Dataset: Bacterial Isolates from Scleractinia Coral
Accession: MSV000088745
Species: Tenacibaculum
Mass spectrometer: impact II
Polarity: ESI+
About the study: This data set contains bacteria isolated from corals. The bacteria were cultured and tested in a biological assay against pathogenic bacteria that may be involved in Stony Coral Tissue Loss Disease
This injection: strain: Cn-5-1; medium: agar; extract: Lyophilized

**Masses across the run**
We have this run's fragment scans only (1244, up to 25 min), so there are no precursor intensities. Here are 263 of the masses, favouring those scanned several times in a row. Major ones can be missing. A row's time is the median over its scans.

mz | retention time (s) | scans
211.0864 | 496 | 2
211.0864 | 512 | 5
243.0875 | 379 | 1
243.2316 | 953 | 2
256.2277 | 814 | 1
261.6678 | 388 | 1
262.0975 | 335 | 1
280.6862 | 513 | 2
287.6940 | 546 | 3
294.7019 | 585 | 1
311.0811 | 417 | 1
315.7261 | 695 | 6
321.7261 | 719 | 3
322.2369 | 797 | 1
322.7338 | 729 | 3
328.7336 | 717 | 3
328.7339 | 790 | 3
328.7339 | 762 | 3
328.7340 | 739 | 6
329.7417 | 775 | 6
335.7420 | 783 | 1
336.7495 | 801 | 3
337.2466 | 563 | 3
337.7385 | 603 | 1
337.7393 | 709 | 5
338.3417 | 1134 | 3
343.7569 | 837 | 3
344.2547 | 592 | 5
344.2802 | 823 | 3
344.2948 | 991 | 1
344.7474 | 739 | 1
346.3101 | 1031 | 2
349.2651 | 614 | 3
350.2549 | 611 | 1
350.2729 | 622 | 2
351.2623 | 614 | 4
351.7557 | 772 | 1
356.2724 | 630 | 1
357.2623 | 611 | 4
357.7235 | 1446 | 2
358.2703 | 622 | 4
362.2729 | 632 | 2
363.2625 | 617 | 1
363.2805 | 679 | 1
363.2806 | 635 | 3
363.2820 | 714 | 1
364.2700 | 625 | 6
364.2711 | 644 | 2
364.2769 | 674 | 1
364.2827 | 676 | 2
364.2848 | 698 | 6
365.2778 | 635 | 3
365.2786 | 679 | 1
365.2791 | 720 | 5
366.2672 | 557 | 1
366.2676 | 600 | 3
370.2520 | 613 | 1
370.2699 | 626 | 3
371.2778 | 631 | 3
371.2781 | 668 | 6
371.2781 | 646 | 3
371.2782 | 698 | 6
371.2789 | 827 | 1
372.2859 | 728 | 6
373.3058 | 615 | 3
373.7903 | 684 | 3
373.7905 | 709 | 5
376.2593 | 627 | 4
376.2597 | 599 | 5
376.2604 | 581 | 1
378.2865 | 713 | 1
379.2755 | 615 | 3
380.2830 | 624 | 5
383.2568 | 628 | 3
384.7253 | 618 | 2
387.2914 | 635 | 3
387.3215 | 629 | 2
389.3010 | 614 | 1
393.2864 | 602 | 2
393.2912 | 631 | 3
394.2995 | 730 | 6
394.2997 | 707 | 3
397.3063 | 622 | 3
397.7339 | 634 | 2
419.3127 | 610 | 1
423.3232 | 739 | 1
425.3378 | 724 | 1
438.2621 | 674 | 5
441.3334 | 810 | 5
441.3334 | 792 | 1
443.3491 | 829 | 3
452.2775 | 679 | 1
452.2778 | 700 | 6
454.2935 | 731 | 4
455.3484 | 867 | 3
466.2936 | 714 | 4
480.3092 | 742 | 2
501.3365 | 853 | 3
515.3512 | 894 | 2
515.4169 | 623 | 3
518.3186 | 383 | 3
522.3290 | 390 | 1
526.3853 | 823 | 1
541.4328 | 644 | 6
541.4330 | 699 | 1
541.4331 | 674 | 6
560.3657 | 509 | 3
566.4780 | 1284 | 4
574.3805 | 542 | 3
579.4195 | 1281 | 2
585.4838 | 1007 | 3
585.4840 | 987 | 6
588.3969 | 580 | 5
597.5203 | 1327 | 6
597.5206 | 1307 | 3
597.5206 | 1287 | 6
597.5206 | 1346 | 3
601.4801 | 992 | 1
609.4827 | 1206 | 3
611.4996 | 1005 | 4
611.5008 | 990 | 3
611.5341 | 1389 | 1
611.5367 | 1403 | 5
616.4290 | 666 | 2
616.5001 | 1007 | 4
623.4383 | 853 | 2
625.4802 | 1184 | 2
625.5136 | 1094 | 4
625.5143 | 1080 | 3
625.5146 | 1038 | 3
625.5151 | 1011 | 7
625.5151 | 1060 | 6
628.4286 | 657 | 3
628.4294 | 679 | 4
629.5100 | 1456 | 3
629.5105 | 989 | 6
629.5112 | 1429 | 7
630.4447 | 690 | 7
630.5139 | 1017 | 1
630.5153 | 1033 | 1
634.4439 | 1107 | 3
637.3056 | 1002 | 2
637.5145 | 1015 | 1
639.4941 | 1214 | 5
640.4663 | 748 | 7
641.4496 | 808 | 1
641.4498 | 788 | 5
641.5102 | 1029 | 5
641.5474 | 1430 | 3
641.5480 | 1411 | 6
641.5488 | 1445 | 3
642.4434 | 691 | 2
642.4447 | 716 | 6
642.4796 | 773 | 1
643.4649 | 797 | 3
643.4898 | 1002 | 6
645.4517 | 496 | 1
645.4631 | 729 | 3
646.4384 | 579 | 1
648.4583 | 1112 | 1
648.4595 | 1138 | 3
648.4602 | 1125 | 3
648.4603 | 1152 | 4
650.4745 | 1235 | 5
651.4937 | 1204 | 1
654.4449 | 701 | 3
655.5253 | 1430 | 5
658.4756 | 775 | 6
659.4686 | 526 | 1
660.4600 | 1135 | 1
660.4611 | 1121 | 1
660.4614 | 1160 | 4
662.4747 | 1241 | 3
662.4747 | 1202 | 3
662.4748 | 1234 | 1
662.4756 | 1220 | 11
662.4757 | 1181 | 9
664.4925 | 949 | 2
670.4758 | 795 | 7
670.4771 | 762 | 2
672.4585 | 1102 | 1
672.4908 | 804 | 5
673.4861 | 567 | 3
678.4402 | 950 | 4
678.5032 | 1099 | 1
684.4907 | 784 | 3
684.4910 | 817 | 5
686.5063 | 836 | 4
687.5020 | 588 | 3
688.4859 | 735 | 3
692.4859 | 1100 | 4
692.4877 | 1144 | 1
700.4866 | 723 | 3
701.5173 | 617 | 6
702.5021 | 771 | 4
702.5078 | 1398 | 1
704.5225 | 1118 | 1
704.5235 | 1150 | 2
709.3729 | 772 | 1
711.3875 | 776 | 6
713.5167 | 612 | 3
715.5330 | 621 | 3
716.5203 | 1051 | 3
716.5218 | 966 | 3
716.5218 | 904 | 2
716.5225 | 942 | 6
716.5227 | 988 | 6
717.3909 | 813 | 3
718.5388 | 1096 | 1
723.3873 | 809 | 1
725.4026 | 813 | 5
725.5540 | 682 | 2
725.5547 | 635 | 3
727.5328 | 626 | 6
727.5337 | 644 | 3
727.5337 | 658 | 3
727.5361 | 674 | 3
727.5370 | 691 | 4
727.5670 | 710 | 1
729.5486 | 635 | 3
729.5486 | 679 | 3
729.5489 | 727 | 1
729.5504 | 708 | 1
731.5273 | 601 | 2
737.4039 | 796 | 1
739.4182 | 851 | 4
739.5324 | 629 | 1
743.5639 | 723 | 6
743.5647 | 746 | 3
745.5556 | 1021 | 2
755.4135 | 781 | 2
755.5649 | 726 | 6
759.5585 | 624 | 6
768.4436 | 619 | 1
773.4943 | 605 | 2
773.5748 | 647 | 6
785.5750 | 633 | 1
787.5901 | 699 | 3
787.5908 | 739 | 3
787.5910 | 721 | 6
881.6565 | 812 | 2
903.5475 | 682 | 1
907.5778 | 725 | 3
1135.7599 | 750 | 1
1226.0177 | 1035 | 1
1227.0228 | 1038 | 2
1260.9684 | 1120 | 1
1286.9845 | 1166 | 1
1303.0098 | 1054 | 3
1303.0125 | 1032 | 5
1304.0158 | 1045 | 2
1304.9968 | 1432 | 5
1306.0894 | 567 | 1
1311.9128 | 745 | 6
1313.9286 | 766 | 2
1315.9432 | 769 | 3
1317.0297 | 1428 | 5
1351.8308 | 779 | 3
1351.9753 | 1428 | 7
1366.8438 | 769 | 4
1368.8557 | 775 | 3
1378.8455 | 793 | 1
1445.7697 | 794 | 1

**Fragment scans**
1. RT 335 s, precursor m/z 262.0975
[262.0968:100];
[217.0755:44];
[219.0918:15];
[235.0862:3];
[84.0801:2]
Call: Fragments: 235.0862 C15H11N2O+, 219.0918 C15H11N2+, 217.0755 C15H9N2+. [M+H]+ of C16H11N3O; best candidate, uncertain: 10H-indolo[3,2-b]quinoline-11-carboxamide, NC(=O)c1c2ccccc2nc2c1[nH]c1ccccc12.
Chance of each structure for C16H11N3O [M+H]+: 10H-indolo[3,2-b]quinoline-11-carboxamide, NC(=O)c1c2ccccc2nc2c1[nH]c1ccccc12 0.63; something else 0.37

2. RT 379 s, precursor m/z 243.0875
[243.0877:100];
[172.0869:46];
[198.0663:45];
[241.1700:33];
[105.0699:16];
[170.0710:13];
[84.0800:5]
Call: Fragments: 198.0663 C11H8N3O+, 172.0869 C10H10N3+, 170.0710 C10H8N3+, 105.0699 C8H9+. Likely lumichrome, Cc1cc2nc3[nH]c(=O)[nH]c(=O)c3nc2cc1C (C12H10N4O2, [M+H]+).
Chance of each structure for C12H10N4O2 [M+H]+: lumichrome, Cc1cc2nc3[nH]c(=O)[nH]c(=O)c3nc2cc1C 0.88; something else 0.12

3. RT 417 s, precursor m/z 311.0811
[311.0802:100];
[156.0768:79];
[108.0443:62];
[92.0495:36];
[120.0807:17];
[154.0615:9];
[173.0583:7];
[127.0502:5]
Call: Formula C12H14N4O4S, ion [M+H]+. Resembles Sulfadimethoxine (COc1cc(NS(=O)(=O)c2ccc(N)cc2)nc(OC)n1) but not peak for peak; possibly an isomer.

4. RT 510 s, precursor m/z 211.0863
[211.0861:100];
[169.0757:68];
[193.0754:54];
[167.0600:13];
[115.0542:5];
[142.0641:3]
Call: Fragment formulas: 193.0754 C13H9N2+, 169.0757 C11H9N2+. Likely 1-acetyl beta carboline, CC(=O)c1nccc2c1[nH]c1ccccc12 (C13H10N2O, [M+H]+).
Chance of each structure for C13H10N2O [M+H]+: 1-acetyl beta carboline, CC(=O)c1nccc2c1[nH]c1ccccc12 0.74; 1-(3H-benzo[e]benzimidazol-2-yl)ethanone, CC(=O)c1nc2c(ccc3ccccc32)[nH]1 0.05; something else 0.21

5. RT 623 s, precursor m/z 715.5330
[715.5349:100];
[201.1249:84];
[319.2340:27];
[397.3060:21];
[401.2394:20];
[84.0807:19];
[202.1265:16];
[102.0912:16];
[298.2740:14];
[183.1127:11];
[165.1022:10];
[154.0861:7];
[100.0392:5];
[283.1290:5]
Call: Peaks explained: 401.2394 C18H33N4O6+, 397.3060 C22H41N2O4+, 319.2340 C14H31N4O4+. [M+H]+ of C36H70N6O8; a weak lead is CCCCCCCCCCCCC(=O)N(O)CCCCCNC(=O)CCC(=O)N(O)CCCCCNC(=O)CCC(=O)N(O)CCCCCN or something close to it. Likely class: Fatty Acyls.
Chance of each structure for C36H70N6O8 [M+H]+: CCCCCCCCCCCCC(=O)N(O)CCCCCNC(=O)CCC(=O)N(O)CCCCCNC(=O)CCC(=O)N(O)CCCCCN 0.33; CC(C)CCCCCCCCCC(=O)N(O)CCCCCNC(=O)CCC(=O)N(O)CCCCCNC(=O)CCC(=O)N(O)CCCCCN 0.29; something else 0.38

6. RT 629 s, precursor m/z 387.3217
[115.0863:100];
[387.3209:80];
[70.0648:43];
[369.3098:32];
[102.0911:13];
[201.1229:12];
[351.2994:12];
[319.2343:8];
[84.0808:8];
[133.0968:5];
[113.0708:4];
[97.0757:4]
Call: Assigned ions: 369.3098 C21H41N2O3+, 351.2994 C21H39N2O2+, 115.0863 C5H11N2O+, 102.0911 C5H12NO+, 84.0808 C5H10N+, 70.0648 C4H8N+. [M+H]+ of C21H42N2O4; a weak lead is 3-hydroxyhexadecanoyl ornithine, CCCCCCCCCCCCCC(O)CC(=O)NC(CCCN)C(=O)O or something close to it.

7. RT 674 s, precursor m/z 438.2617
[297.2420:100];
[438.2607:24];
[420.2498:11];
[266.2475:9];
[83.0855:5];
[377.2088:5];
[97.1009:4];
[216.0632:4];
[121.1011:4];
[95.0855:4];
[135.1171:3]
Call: Assigned product ions: 420.2498 C20H39NO6P+, 377.2088 C18H34O6P+, 297.2420 C18H33O3+, 266.2475 C17H32NO+, 97.1009 C7H13+, 83.0855 C6H11+. LPE 15:1, C20H40NO7P, [M+H]+; lysophosphatidylethanolamine by its class-specific fragments.

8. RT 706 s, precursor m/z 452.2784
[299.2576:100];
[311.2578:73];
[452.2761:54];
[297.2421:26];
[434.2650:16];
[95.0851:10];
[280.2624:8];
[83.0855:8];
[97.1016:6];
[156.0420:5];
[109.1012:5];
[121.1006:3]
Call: Peaks explained: 434.2650 C21H41NO6P+, 311.2578 C19H35O3+, 299.2576 C18H35O3+, 297.2421 C18H33O3+, 280.2624 C18H34NO+, 95.0851 C7H11+. [M+H]+ of LPE 16:1, C21H42NO7P (rule-based lipid annotation). Double-bond position and branching are not determined.

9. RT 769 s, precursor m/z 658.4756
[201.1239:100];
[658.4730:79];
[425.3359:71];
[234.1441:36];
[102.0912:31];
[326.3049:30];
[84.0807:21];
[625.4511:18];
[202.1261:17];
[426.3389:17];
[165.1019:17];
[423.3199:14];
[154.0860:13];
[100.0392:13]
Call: Peaks explained: 326.3049 C20H40NO2+, 234.1441 C9H20N3O4+, 154.0860 C8H12NO2+, 102.0912 C5H12NO+, 100.0392 C4H6NO2+, 84.0807 C5H10N+. [M+H]+ of C33H63N5O8; a weak lead is Tenacibactin M, CC(C)CCCCCCCCCCCC(=O)N(O)CCCCCNC(=O)CCC(=O)N(O)CCCCCNC(=O)CCC(=O)NO or something close to it. Likely class: Fatty Acyls.
Chance of each structure for C33H63N5O8 [M+H]+: Tenacibactin M, CC(C)CCCCCCCCCCCC(=O)N(O)CCCCCNC(=O)CCC(=O)N(O)CCCCCNC(=O)CCC(=O)NO 0.35; something else 0.65

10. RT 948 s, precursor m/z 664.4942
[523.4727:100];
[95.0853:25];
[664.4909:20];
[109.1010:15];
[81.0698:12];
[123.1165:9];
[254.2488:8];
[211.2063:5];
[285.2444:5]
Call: Peaks explained: 523.4727 C33H63O4+, 95.0853 C7H11+. Level 3: PE 30:0 | C35H70NO8P | [M+H]+.

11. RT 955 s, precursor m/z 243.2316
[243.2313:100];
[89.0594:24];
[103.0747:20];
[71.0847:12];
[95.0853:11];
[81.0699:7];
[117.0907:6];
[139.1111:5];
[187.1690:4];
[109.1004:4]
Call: [M+H]+ of C15H30O2; probably Pentadecanoic acid, CCCCCCCCCCCCCCC(=O)O or a near isomer.
Chance of each structure for C15H30O2 [M+H]+: Pentadecanoic acid, CCCCCCCCCCCCCCC(=O)O 0.38; Methyl tetradecanoate, CCCCCCCCCCCCCC(=O)OC 0.07; something else 0.55

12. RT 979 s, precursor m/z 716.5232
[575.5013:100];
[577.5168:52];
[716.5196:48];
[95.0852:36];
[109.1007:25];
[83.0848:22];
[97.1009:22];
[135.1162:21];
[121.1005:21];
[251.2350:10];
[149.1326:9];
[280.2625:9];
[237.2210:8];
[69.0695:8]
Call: Peaks explained: 577.5168 C37H69O4+, 575.5013 C37H67O4+, 109.1007 C8H13+, 95.0852 C7H11+. Level 3: PE 34:2 | C39H74NO8P | [M+H]+.

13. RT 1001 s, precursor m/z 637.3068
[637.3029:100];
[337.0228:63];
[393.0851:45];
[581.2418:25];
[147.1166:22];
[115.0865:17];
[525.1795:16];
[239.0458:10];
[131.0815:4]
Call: Fragments: 393.0851 C15H23O8P2+, 337.0228 C11H15O8P2+. [M+H]+ of C33H50O8P2; best candidate, uncertain: CC(C)(C)c1ccc(OP2(=O)OCC3(CO2)COP(=O)(Oc2ccc(C(C)(C)C)cc2C(C)(C)C)OC3)c(C(C)(C)C)c1.
Chance of each structure for C33H50O8P2 [M+H]+: CC(C)(C)c1ccc(OP2(=O)OCC3(CO2)COP(=O)(Oc2ccc(C(C)(C)C)cc2C(C)(C)C)OC3)c(C(C)(C)C)c1 0.62; something else 0.38

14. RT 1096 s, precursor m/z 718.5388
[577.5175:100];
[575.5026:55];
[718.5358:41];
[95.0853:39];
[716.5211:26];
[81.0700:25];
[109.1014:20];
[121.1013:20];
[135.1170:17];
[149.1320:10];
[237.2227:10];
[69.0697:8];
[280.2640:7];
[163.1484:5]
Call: Lipid: PE 34:1 (C39H76NO8P, [M+H]+). Sum composition; the individual chains are not resolved.

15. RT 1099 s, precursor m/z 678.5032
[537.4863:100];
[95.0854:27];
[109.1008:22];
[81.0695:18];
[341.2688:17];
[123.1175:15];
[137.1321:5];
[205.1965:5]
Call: PE 31:0, C36H72NO8P, [M+H]+; phosphatidylethanolamine by its class-specific fragments. Sum composition; the individual chains are not resolved.

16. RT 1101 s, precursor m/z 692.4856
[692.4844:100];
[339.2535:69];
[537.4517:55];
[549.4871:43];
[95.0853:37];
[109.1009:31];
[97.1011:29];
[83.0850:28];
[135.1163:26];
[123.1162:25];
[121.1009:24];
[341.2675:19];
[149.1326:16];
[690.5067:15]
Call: Fragment formulas: 549.4871 C35H65O4+, 537.4517 C33H61O5+, 339.2535 C20H35O4+, 95.0853 C7H11+. Tentatively the lipid PS O-30:1 (C36H70NO9P, [M+H]+).

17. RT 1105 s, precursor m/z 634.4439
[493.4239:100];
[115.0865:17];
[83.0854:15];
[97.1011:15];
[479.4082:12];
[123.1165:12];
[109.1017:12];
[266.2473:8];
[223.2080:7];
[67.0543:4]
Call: Assigned ions: 493.4239 C31H57O4+, 83.0854 C6H11+. phosphatidylethanolamine; PE 28:1; C33H64NO8P; [M+H]+. Sum composition; the individual chains are not resolved.

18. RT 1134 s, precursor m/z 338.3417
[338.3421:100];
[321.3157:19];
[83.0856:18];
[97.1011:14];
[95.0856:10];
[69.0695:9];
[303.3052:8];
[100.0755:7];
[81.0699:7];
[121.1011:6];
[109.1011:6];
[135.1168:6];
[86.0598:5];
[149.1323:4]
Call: Peaks explained: 321.3157 C22H41O+, 97.1011 C7H13+, 95.0856 C7H11+, 83.0856 C6H11+. [M+H]+ of C22H43NO. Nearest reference: FA 22:1 amide; the fit is partial. The chain is known only by its carbons and double bonds.

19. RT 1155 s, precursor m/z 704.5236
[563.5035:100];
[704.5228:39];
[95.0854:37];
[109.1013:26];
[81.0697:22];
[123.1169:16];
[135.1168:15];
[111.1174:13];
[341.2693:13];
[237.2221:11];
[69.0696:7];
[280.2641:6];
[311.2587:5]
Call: Peaks explained: 563.5035 C36H67O4+, 95.0854 C7H11+. PE 33:1, C38H74NO8P, [M+H]+; phosphatidylethanolamine by its class-specific fragments. Only the total of carbons and double bonds is known.

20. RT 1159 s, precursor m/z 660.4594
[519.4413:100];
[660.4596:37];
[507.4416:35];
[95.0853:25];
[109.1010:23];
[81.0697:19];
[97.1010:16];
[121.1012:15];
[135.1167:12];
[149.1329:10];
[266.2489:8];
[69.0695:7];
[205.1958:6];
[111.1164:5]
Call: Assigned product ions: 519.4413 C33H59O4+, 507.4416 C32H59O4+, 109.1010 C8H13+, 97.1010 C7H13+, 95.0853 C7H11+, 81.0697 C6H9+. Level 3: PE 30:2 | C35H66NO8P | [M+H]+.

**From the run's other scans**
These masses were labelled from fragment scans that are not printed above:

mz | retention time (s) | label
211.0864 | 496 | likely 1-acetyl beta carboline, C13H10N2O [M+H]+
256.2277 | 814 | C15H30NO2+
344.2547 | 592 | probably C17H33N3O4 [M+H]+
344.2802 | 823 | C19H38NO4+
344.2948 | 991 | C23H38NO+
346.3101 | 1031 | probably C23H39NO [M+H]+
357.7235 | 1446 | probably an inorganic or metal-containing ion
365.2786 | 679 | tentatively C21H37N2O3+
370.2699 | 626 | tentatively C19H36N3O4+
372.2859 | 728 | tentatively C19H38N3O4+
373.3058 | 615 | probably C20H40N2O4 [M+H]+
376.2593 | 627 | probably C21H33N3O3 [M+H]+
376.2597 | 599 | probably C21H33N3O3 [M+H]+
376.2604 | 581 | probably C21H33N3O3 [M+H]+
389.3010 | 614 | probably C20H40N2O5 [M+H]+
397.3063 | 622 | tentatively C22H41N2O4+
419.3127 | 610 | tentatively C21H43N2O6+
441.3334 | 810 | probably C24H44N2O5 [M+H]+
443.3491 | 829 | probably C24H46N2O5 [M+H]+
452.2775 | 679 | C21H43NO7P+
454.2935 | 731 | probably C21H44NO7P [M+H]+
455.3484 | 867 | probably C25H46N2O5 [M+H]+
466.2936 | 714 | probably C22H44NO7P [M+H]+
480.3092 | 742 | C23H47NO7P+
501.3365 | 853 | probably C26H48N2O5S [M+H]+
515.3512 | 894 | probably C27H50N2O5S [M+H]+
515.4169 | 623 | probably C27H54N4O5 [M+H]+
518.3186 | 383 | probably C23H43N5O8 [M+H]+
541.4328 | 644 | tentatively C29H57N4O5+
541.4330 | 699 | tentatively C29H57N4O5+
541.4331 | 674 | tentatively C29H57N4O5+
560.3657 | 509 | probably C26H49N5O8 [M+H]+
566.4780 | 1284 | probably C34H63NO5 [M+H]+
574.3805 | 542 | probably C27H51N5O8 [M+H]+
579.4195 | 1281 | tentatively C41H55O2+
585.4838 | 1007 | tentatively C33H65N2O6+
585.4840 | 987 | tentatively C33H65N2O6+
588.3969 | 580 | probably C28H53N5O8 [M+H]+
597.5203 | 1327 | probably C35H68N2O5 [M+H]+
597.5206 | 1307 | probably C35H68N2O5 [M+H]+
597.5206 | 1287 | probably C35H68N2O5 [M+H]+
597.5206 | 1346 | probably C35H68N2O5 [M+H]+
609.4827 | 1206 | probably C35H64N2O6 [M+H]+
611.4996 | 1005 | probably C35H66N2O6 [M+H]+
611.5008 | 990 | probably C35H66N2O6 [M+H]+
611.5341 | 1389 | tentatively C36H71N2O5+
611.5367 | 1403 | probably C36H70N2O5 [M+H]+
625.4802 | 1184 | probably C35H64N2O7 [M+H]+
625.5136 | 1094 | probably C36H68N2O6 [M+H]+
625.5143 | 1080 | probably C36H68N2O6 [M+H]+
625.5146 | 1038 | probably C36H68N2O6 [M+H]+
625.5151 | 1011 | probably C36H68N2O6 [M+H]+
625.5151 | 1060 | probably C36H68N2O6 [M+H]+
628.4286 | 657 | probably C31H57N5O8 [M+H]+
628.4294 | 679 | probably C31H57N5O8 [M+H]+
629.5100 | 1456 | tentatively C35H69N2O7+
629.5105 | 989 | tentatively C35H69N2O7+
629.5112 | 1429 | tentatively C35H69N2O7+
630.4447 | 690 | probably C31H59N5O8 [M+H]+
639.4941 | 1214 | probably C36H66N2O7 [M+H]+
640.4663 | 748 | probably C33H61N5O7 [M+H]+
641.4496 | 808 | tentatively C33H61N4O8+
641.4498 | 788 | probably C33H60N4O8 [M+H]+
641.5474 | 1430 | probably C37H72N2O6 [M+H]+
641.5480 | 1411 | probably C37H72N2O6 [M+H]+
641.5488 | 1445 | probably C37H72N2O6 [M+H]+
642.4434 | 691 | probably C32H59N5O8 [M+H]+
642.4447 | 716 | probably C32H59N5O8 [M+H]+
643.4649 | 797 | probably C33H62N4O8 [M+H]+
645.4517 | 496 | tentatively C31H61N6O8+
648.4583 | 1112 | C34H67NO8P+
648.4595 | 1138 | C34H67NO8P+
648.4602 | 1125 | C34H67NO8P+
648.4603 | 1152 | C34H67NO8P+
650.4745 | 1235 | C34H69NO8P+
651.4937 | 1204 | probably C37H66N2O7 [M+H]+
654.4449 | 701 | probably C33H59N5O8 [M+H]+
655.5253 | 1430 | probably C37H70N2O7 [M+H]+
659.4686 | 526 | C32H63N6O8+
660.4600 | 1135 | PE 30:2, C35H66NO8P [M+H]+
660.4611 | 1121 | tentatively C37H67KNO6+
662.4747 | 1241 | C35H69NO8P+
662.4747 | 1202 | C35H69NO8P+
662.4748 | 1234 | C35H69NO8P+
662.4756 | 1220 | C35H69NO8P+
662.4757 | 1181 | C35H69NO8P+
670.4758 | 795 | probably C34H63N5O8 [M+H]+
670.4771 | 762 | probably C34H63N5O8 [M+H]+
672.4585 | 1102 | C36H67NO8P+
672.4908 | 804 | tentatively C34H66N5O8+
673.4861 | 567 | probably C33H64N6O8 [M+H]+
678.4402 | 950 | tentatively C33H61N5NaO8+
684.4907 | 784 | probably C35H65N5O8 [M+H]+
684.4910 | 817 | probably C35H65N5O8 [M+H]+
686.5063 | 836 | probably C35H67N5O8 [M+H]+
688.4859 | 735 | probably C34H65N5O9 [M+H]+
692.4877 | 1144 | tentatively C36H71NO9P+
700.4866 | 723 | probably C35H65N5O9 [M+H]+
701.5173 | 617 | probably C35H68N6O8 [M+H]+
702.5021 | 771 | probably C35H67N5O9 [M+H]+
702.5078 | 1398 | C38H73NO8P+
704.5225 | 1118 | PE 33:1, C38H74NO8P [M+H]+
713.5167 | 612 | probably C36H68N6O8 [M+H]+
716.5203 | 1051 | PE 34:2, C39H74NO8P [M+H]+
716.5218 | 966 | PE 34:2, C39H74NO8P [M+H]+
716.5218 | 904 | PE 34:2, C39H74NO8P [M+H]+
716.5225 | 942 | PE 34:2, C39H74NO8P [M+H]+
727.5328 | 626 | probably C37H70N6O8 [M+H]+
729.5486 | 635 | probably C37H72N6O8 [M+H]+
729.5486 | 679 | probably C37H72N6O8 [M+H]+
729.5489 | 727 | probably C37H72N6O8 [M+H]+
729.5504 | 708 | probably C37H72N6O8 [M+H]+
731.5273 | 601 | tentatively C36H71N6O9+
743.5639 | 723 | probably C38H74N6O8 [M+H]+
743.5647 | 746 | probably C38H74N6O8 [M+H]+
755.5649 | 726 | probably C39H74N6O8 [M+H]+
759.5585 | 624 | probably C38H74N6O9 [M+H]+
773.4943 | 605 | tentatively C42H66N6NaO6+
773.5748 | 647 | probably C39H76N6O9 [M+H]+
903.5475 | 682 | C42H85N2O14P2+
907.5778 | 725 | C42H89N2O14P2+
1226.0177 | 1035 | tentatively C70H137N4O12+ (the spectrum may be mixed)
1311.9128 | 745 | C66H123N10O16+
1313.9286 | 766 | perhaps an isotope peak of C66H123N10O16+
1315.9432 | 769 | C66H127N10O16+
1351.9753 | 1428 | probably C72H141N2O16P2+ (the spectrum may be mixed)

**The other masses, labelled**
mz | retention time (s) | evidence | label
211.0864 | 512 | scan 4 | likely 1-acetyl beta carboline, C13H10N2O [M+H]+
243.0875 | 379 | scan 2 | likely lumichrome, C12H10N4O2 [M+H]+
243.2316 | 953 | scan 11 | likely Pentadecanoic acid or an isomer, C15H30O2 [M+H]+
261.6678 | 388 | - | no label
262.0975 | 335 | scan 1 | tentatively 10H-indolo[3,2-b]quinoline-11-carboxamide, C16H11N3O [M+H]+
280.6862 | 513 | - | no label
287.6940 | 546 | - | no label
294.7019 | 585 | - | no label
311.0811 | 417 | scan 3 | tentatively Sulfadimethoxine or an isomer, C12H14N4O4S [M+H]+, often an added standard
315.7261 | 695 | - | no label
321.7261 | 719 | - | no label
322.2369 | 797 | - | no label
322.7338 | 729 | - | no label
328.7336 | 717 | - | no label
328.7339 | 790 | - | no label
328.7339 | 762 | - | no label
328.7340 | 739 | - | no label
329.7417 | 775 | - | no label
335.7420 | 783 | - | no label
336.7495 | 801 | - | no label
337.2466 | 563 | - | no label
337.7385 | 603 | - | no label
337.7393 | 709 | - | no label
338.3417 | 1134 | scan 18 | tentatively FA 22:1 amide or an isomer, C22H43NO [M+H]+, usually a lab contaminant
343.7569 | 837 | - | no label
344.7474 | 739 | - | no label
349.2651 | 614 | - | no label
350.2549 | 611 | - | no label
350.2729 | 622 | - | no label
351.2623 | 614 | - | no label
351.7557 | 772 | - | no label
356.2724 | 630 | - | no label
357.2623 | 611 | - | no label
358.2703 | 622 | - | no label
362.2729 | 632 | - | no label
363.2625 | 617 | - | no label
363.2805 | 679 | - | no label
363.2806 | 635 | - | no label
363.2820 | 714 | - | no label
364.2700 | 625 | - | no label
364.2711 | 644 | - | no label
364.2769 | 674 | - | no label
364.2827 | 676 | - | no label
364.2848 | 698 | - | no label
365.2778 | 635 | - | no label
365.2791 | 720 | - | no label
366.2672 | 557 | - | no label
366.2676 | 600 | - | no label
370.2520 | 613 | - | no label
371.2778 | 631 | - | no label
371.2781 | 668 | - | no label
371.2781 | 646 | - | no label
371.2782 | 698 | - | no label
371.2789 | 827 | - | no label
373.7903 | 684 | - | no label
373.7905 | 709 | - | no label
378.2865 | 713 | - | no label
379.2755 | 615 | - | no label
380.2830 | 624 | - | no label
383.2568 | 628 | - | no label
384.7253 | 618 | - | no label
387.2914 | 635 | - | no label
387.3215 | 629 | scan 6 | tentatively 3-hydroxyhexadecanoyl ornithine or an isomer, C21H42N2O4 [M+H]+
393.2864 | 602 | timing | probably [M+NH4]+ of the molecule that gives 376.2597 (C21H33N3O3)
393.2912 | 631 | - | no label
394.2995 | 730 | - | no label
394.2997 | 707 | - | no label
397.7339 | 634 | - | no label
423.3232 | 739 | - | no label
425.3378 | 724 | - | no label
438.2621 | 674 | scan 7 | LPE 15:1, C20H40NO7P [M+H]+
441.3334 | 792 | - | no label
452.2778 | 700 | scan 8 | LPE 16:1, C21H42NO7P [M+H]+
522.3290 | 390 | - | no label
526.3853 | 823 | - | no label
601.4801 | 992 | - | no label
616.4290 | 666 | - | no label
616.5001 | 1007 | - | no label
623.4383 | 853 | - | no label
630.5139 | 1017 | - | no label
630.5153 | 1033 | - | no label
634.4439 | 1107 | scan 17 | PE 28:1, C33H64NO8P [M+H]+
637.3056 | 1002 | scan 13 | tentatively CC(C)(C)c1ccc(OP2(=O)OCC3(CO2)COP(=O)(Oc2ccc(C(C)(C)C)cc2C(C)(C)C)OC3)c(C(C)(C)C)c1, C33H50O8P2 [M+H]+, usually a lab contaminant
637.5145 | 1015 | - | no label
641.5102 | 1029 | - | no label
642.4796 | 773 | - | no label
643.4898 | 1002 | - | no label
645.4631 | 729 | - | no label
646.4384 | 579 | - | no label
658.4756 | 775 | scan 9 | tentatively Tenacibactin M or an isomer, C33H63N5O8 [M+H]+
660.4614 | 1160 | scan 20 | PE 30:2, C35H66NO8P [M+H]+
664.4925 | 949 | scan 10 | PE 30:0, C35H70NO8P [M+H]+
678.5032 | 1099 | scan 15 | PE 31:0, C36H72NO8P [M+H]+
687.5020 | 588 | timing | probably [2M+H]+ of the molecule that gives 344.2547 (C17H33N3O4)
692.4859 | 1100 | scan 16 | tentatively PS O-30:1, C36H70NO9P [M+H]+
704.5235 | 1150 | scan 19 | PE 33:1, C38H74NO8P [M+H]+
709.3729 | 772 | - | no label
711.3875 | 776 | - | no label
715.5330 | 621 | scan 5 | tentatively CCCCCCCCCCCCC(=O)N(O)CCCCCNC(=O)CCC(=O)N(O)CCCCCNC(=O)CCC(=O)N(O)CCCCCN or an isomer, C36H70N6O8 [M+H]+
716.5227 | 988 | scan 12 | PE 34:2, C39H74NO8P [M+H]+
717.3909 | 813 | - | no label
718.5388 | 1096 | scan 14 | PE 34:1, C39H76NO8P [M+H]+
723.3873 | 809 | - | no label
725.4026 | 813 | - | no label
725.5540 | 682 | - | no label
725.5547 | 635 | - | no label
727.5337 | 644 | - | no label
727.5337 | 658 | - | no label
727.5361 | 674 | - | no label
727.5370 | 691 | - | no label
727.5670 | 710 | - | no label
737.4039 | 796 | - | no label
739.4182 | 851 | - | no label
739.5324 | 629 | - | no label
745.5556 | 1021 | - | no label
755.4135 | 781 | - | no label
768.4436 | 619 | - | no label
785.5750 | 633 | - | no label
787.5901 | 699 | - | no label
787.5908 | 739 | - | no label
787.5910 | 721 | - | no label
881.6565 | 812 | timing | probably [2M+H]+ of the molecule that gives 441.3334 (C24H44N2O5)
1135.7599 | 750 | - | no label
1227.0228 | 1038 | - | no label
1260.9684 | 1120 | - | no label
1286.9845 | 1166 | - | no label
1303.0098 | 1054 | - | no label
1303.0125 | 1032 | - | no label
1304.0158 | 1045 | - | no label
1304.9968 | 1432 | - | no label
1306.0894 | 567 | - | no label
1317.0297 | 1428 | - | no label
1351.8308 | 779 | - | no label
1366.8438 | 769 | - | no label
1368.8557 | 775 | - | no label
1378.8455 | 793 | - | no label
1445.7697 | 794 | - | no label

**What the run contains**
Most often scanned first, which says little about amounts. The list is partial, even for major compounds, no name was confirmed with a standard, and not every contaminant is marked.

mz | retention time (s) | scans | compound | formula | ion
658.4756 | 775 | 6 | tentatively Tenacibactin M or an isomer | C33H63N5O8 | [M+H]+
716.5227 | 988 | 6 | PE 34:2 | C39H74NO8P | [M+H]+
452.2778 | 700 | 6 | LPE 16:1 | C21H42NO7P | [M+H]+
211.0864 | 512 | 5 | likely 1-acetyl beta carboline | C13H10N2O | [M+H]+
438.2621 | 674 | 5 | LPE 15:1 | C20H40NO7P | [M+H]+
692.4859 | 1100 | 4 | tentatively PS O-30:1 | C36H70NO9P | [M+H]+
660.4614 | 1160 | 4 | PE 30:2 | C35H66NO8P | [M+H]+
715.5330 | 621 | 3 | tentatively CCCCCCCCCCCCC(=O)N(O)CCCCCNC(=O)CCC(=O)N(O)CCCCCNC(=O)CCC(=O)N(O)CCCCCN or an isomer | C36H70N6O8 | [M+H]+
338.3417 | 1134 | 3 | tentatively FA 22:1 amide or an isomer, usually a lab contaminant | C22H43NO | [M+H]+
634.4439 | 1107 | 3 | PE 28:1 | C33H64NO8P | [M+H]+
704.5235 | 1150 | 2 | PE 33:1 | C38H74NO8P | [M+H]+
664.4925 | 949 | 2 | PE 30:0 | C35H70NO8P | [M+H]+
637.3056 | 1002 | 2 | tentatively CC(C)(C)c1ccc(OP2(=O)OCC3(CO2)COP(=O)(Oc2ccc(C(C)(C)C)cc2C(C)(C)C)OC3)c(C(C)(C)C)c1, usually a lab contaminant | C33H50O8P2 | [M+H]+
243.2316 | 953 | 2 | likely Pentadecanoic acid or an isomer | C15H30O2 | [M+H]+
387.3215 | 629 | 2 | tentatively 3-hydroxyhexadecanoyl ornithine or an isomer | C21H42N2O4 | [M+H]+
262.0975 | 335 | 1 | tentatively 10H-indolo[3,2-b]quinoline-11-carboxamide | C16H11N3O | [M+H]+
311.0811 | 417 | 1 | tentatively Sulfadimethoxine or an isomer, often an added standard | C12H14N4O4S | [M+H]+
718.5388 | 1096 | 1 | PE 34:1 | C39H76NO8P | [M+H]+
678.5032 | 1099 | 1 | PE 31:0 | C36H72NO8P | [M+H]+
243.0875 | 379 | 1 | likely lumichrome | C12H10N4O2 | [M+H]+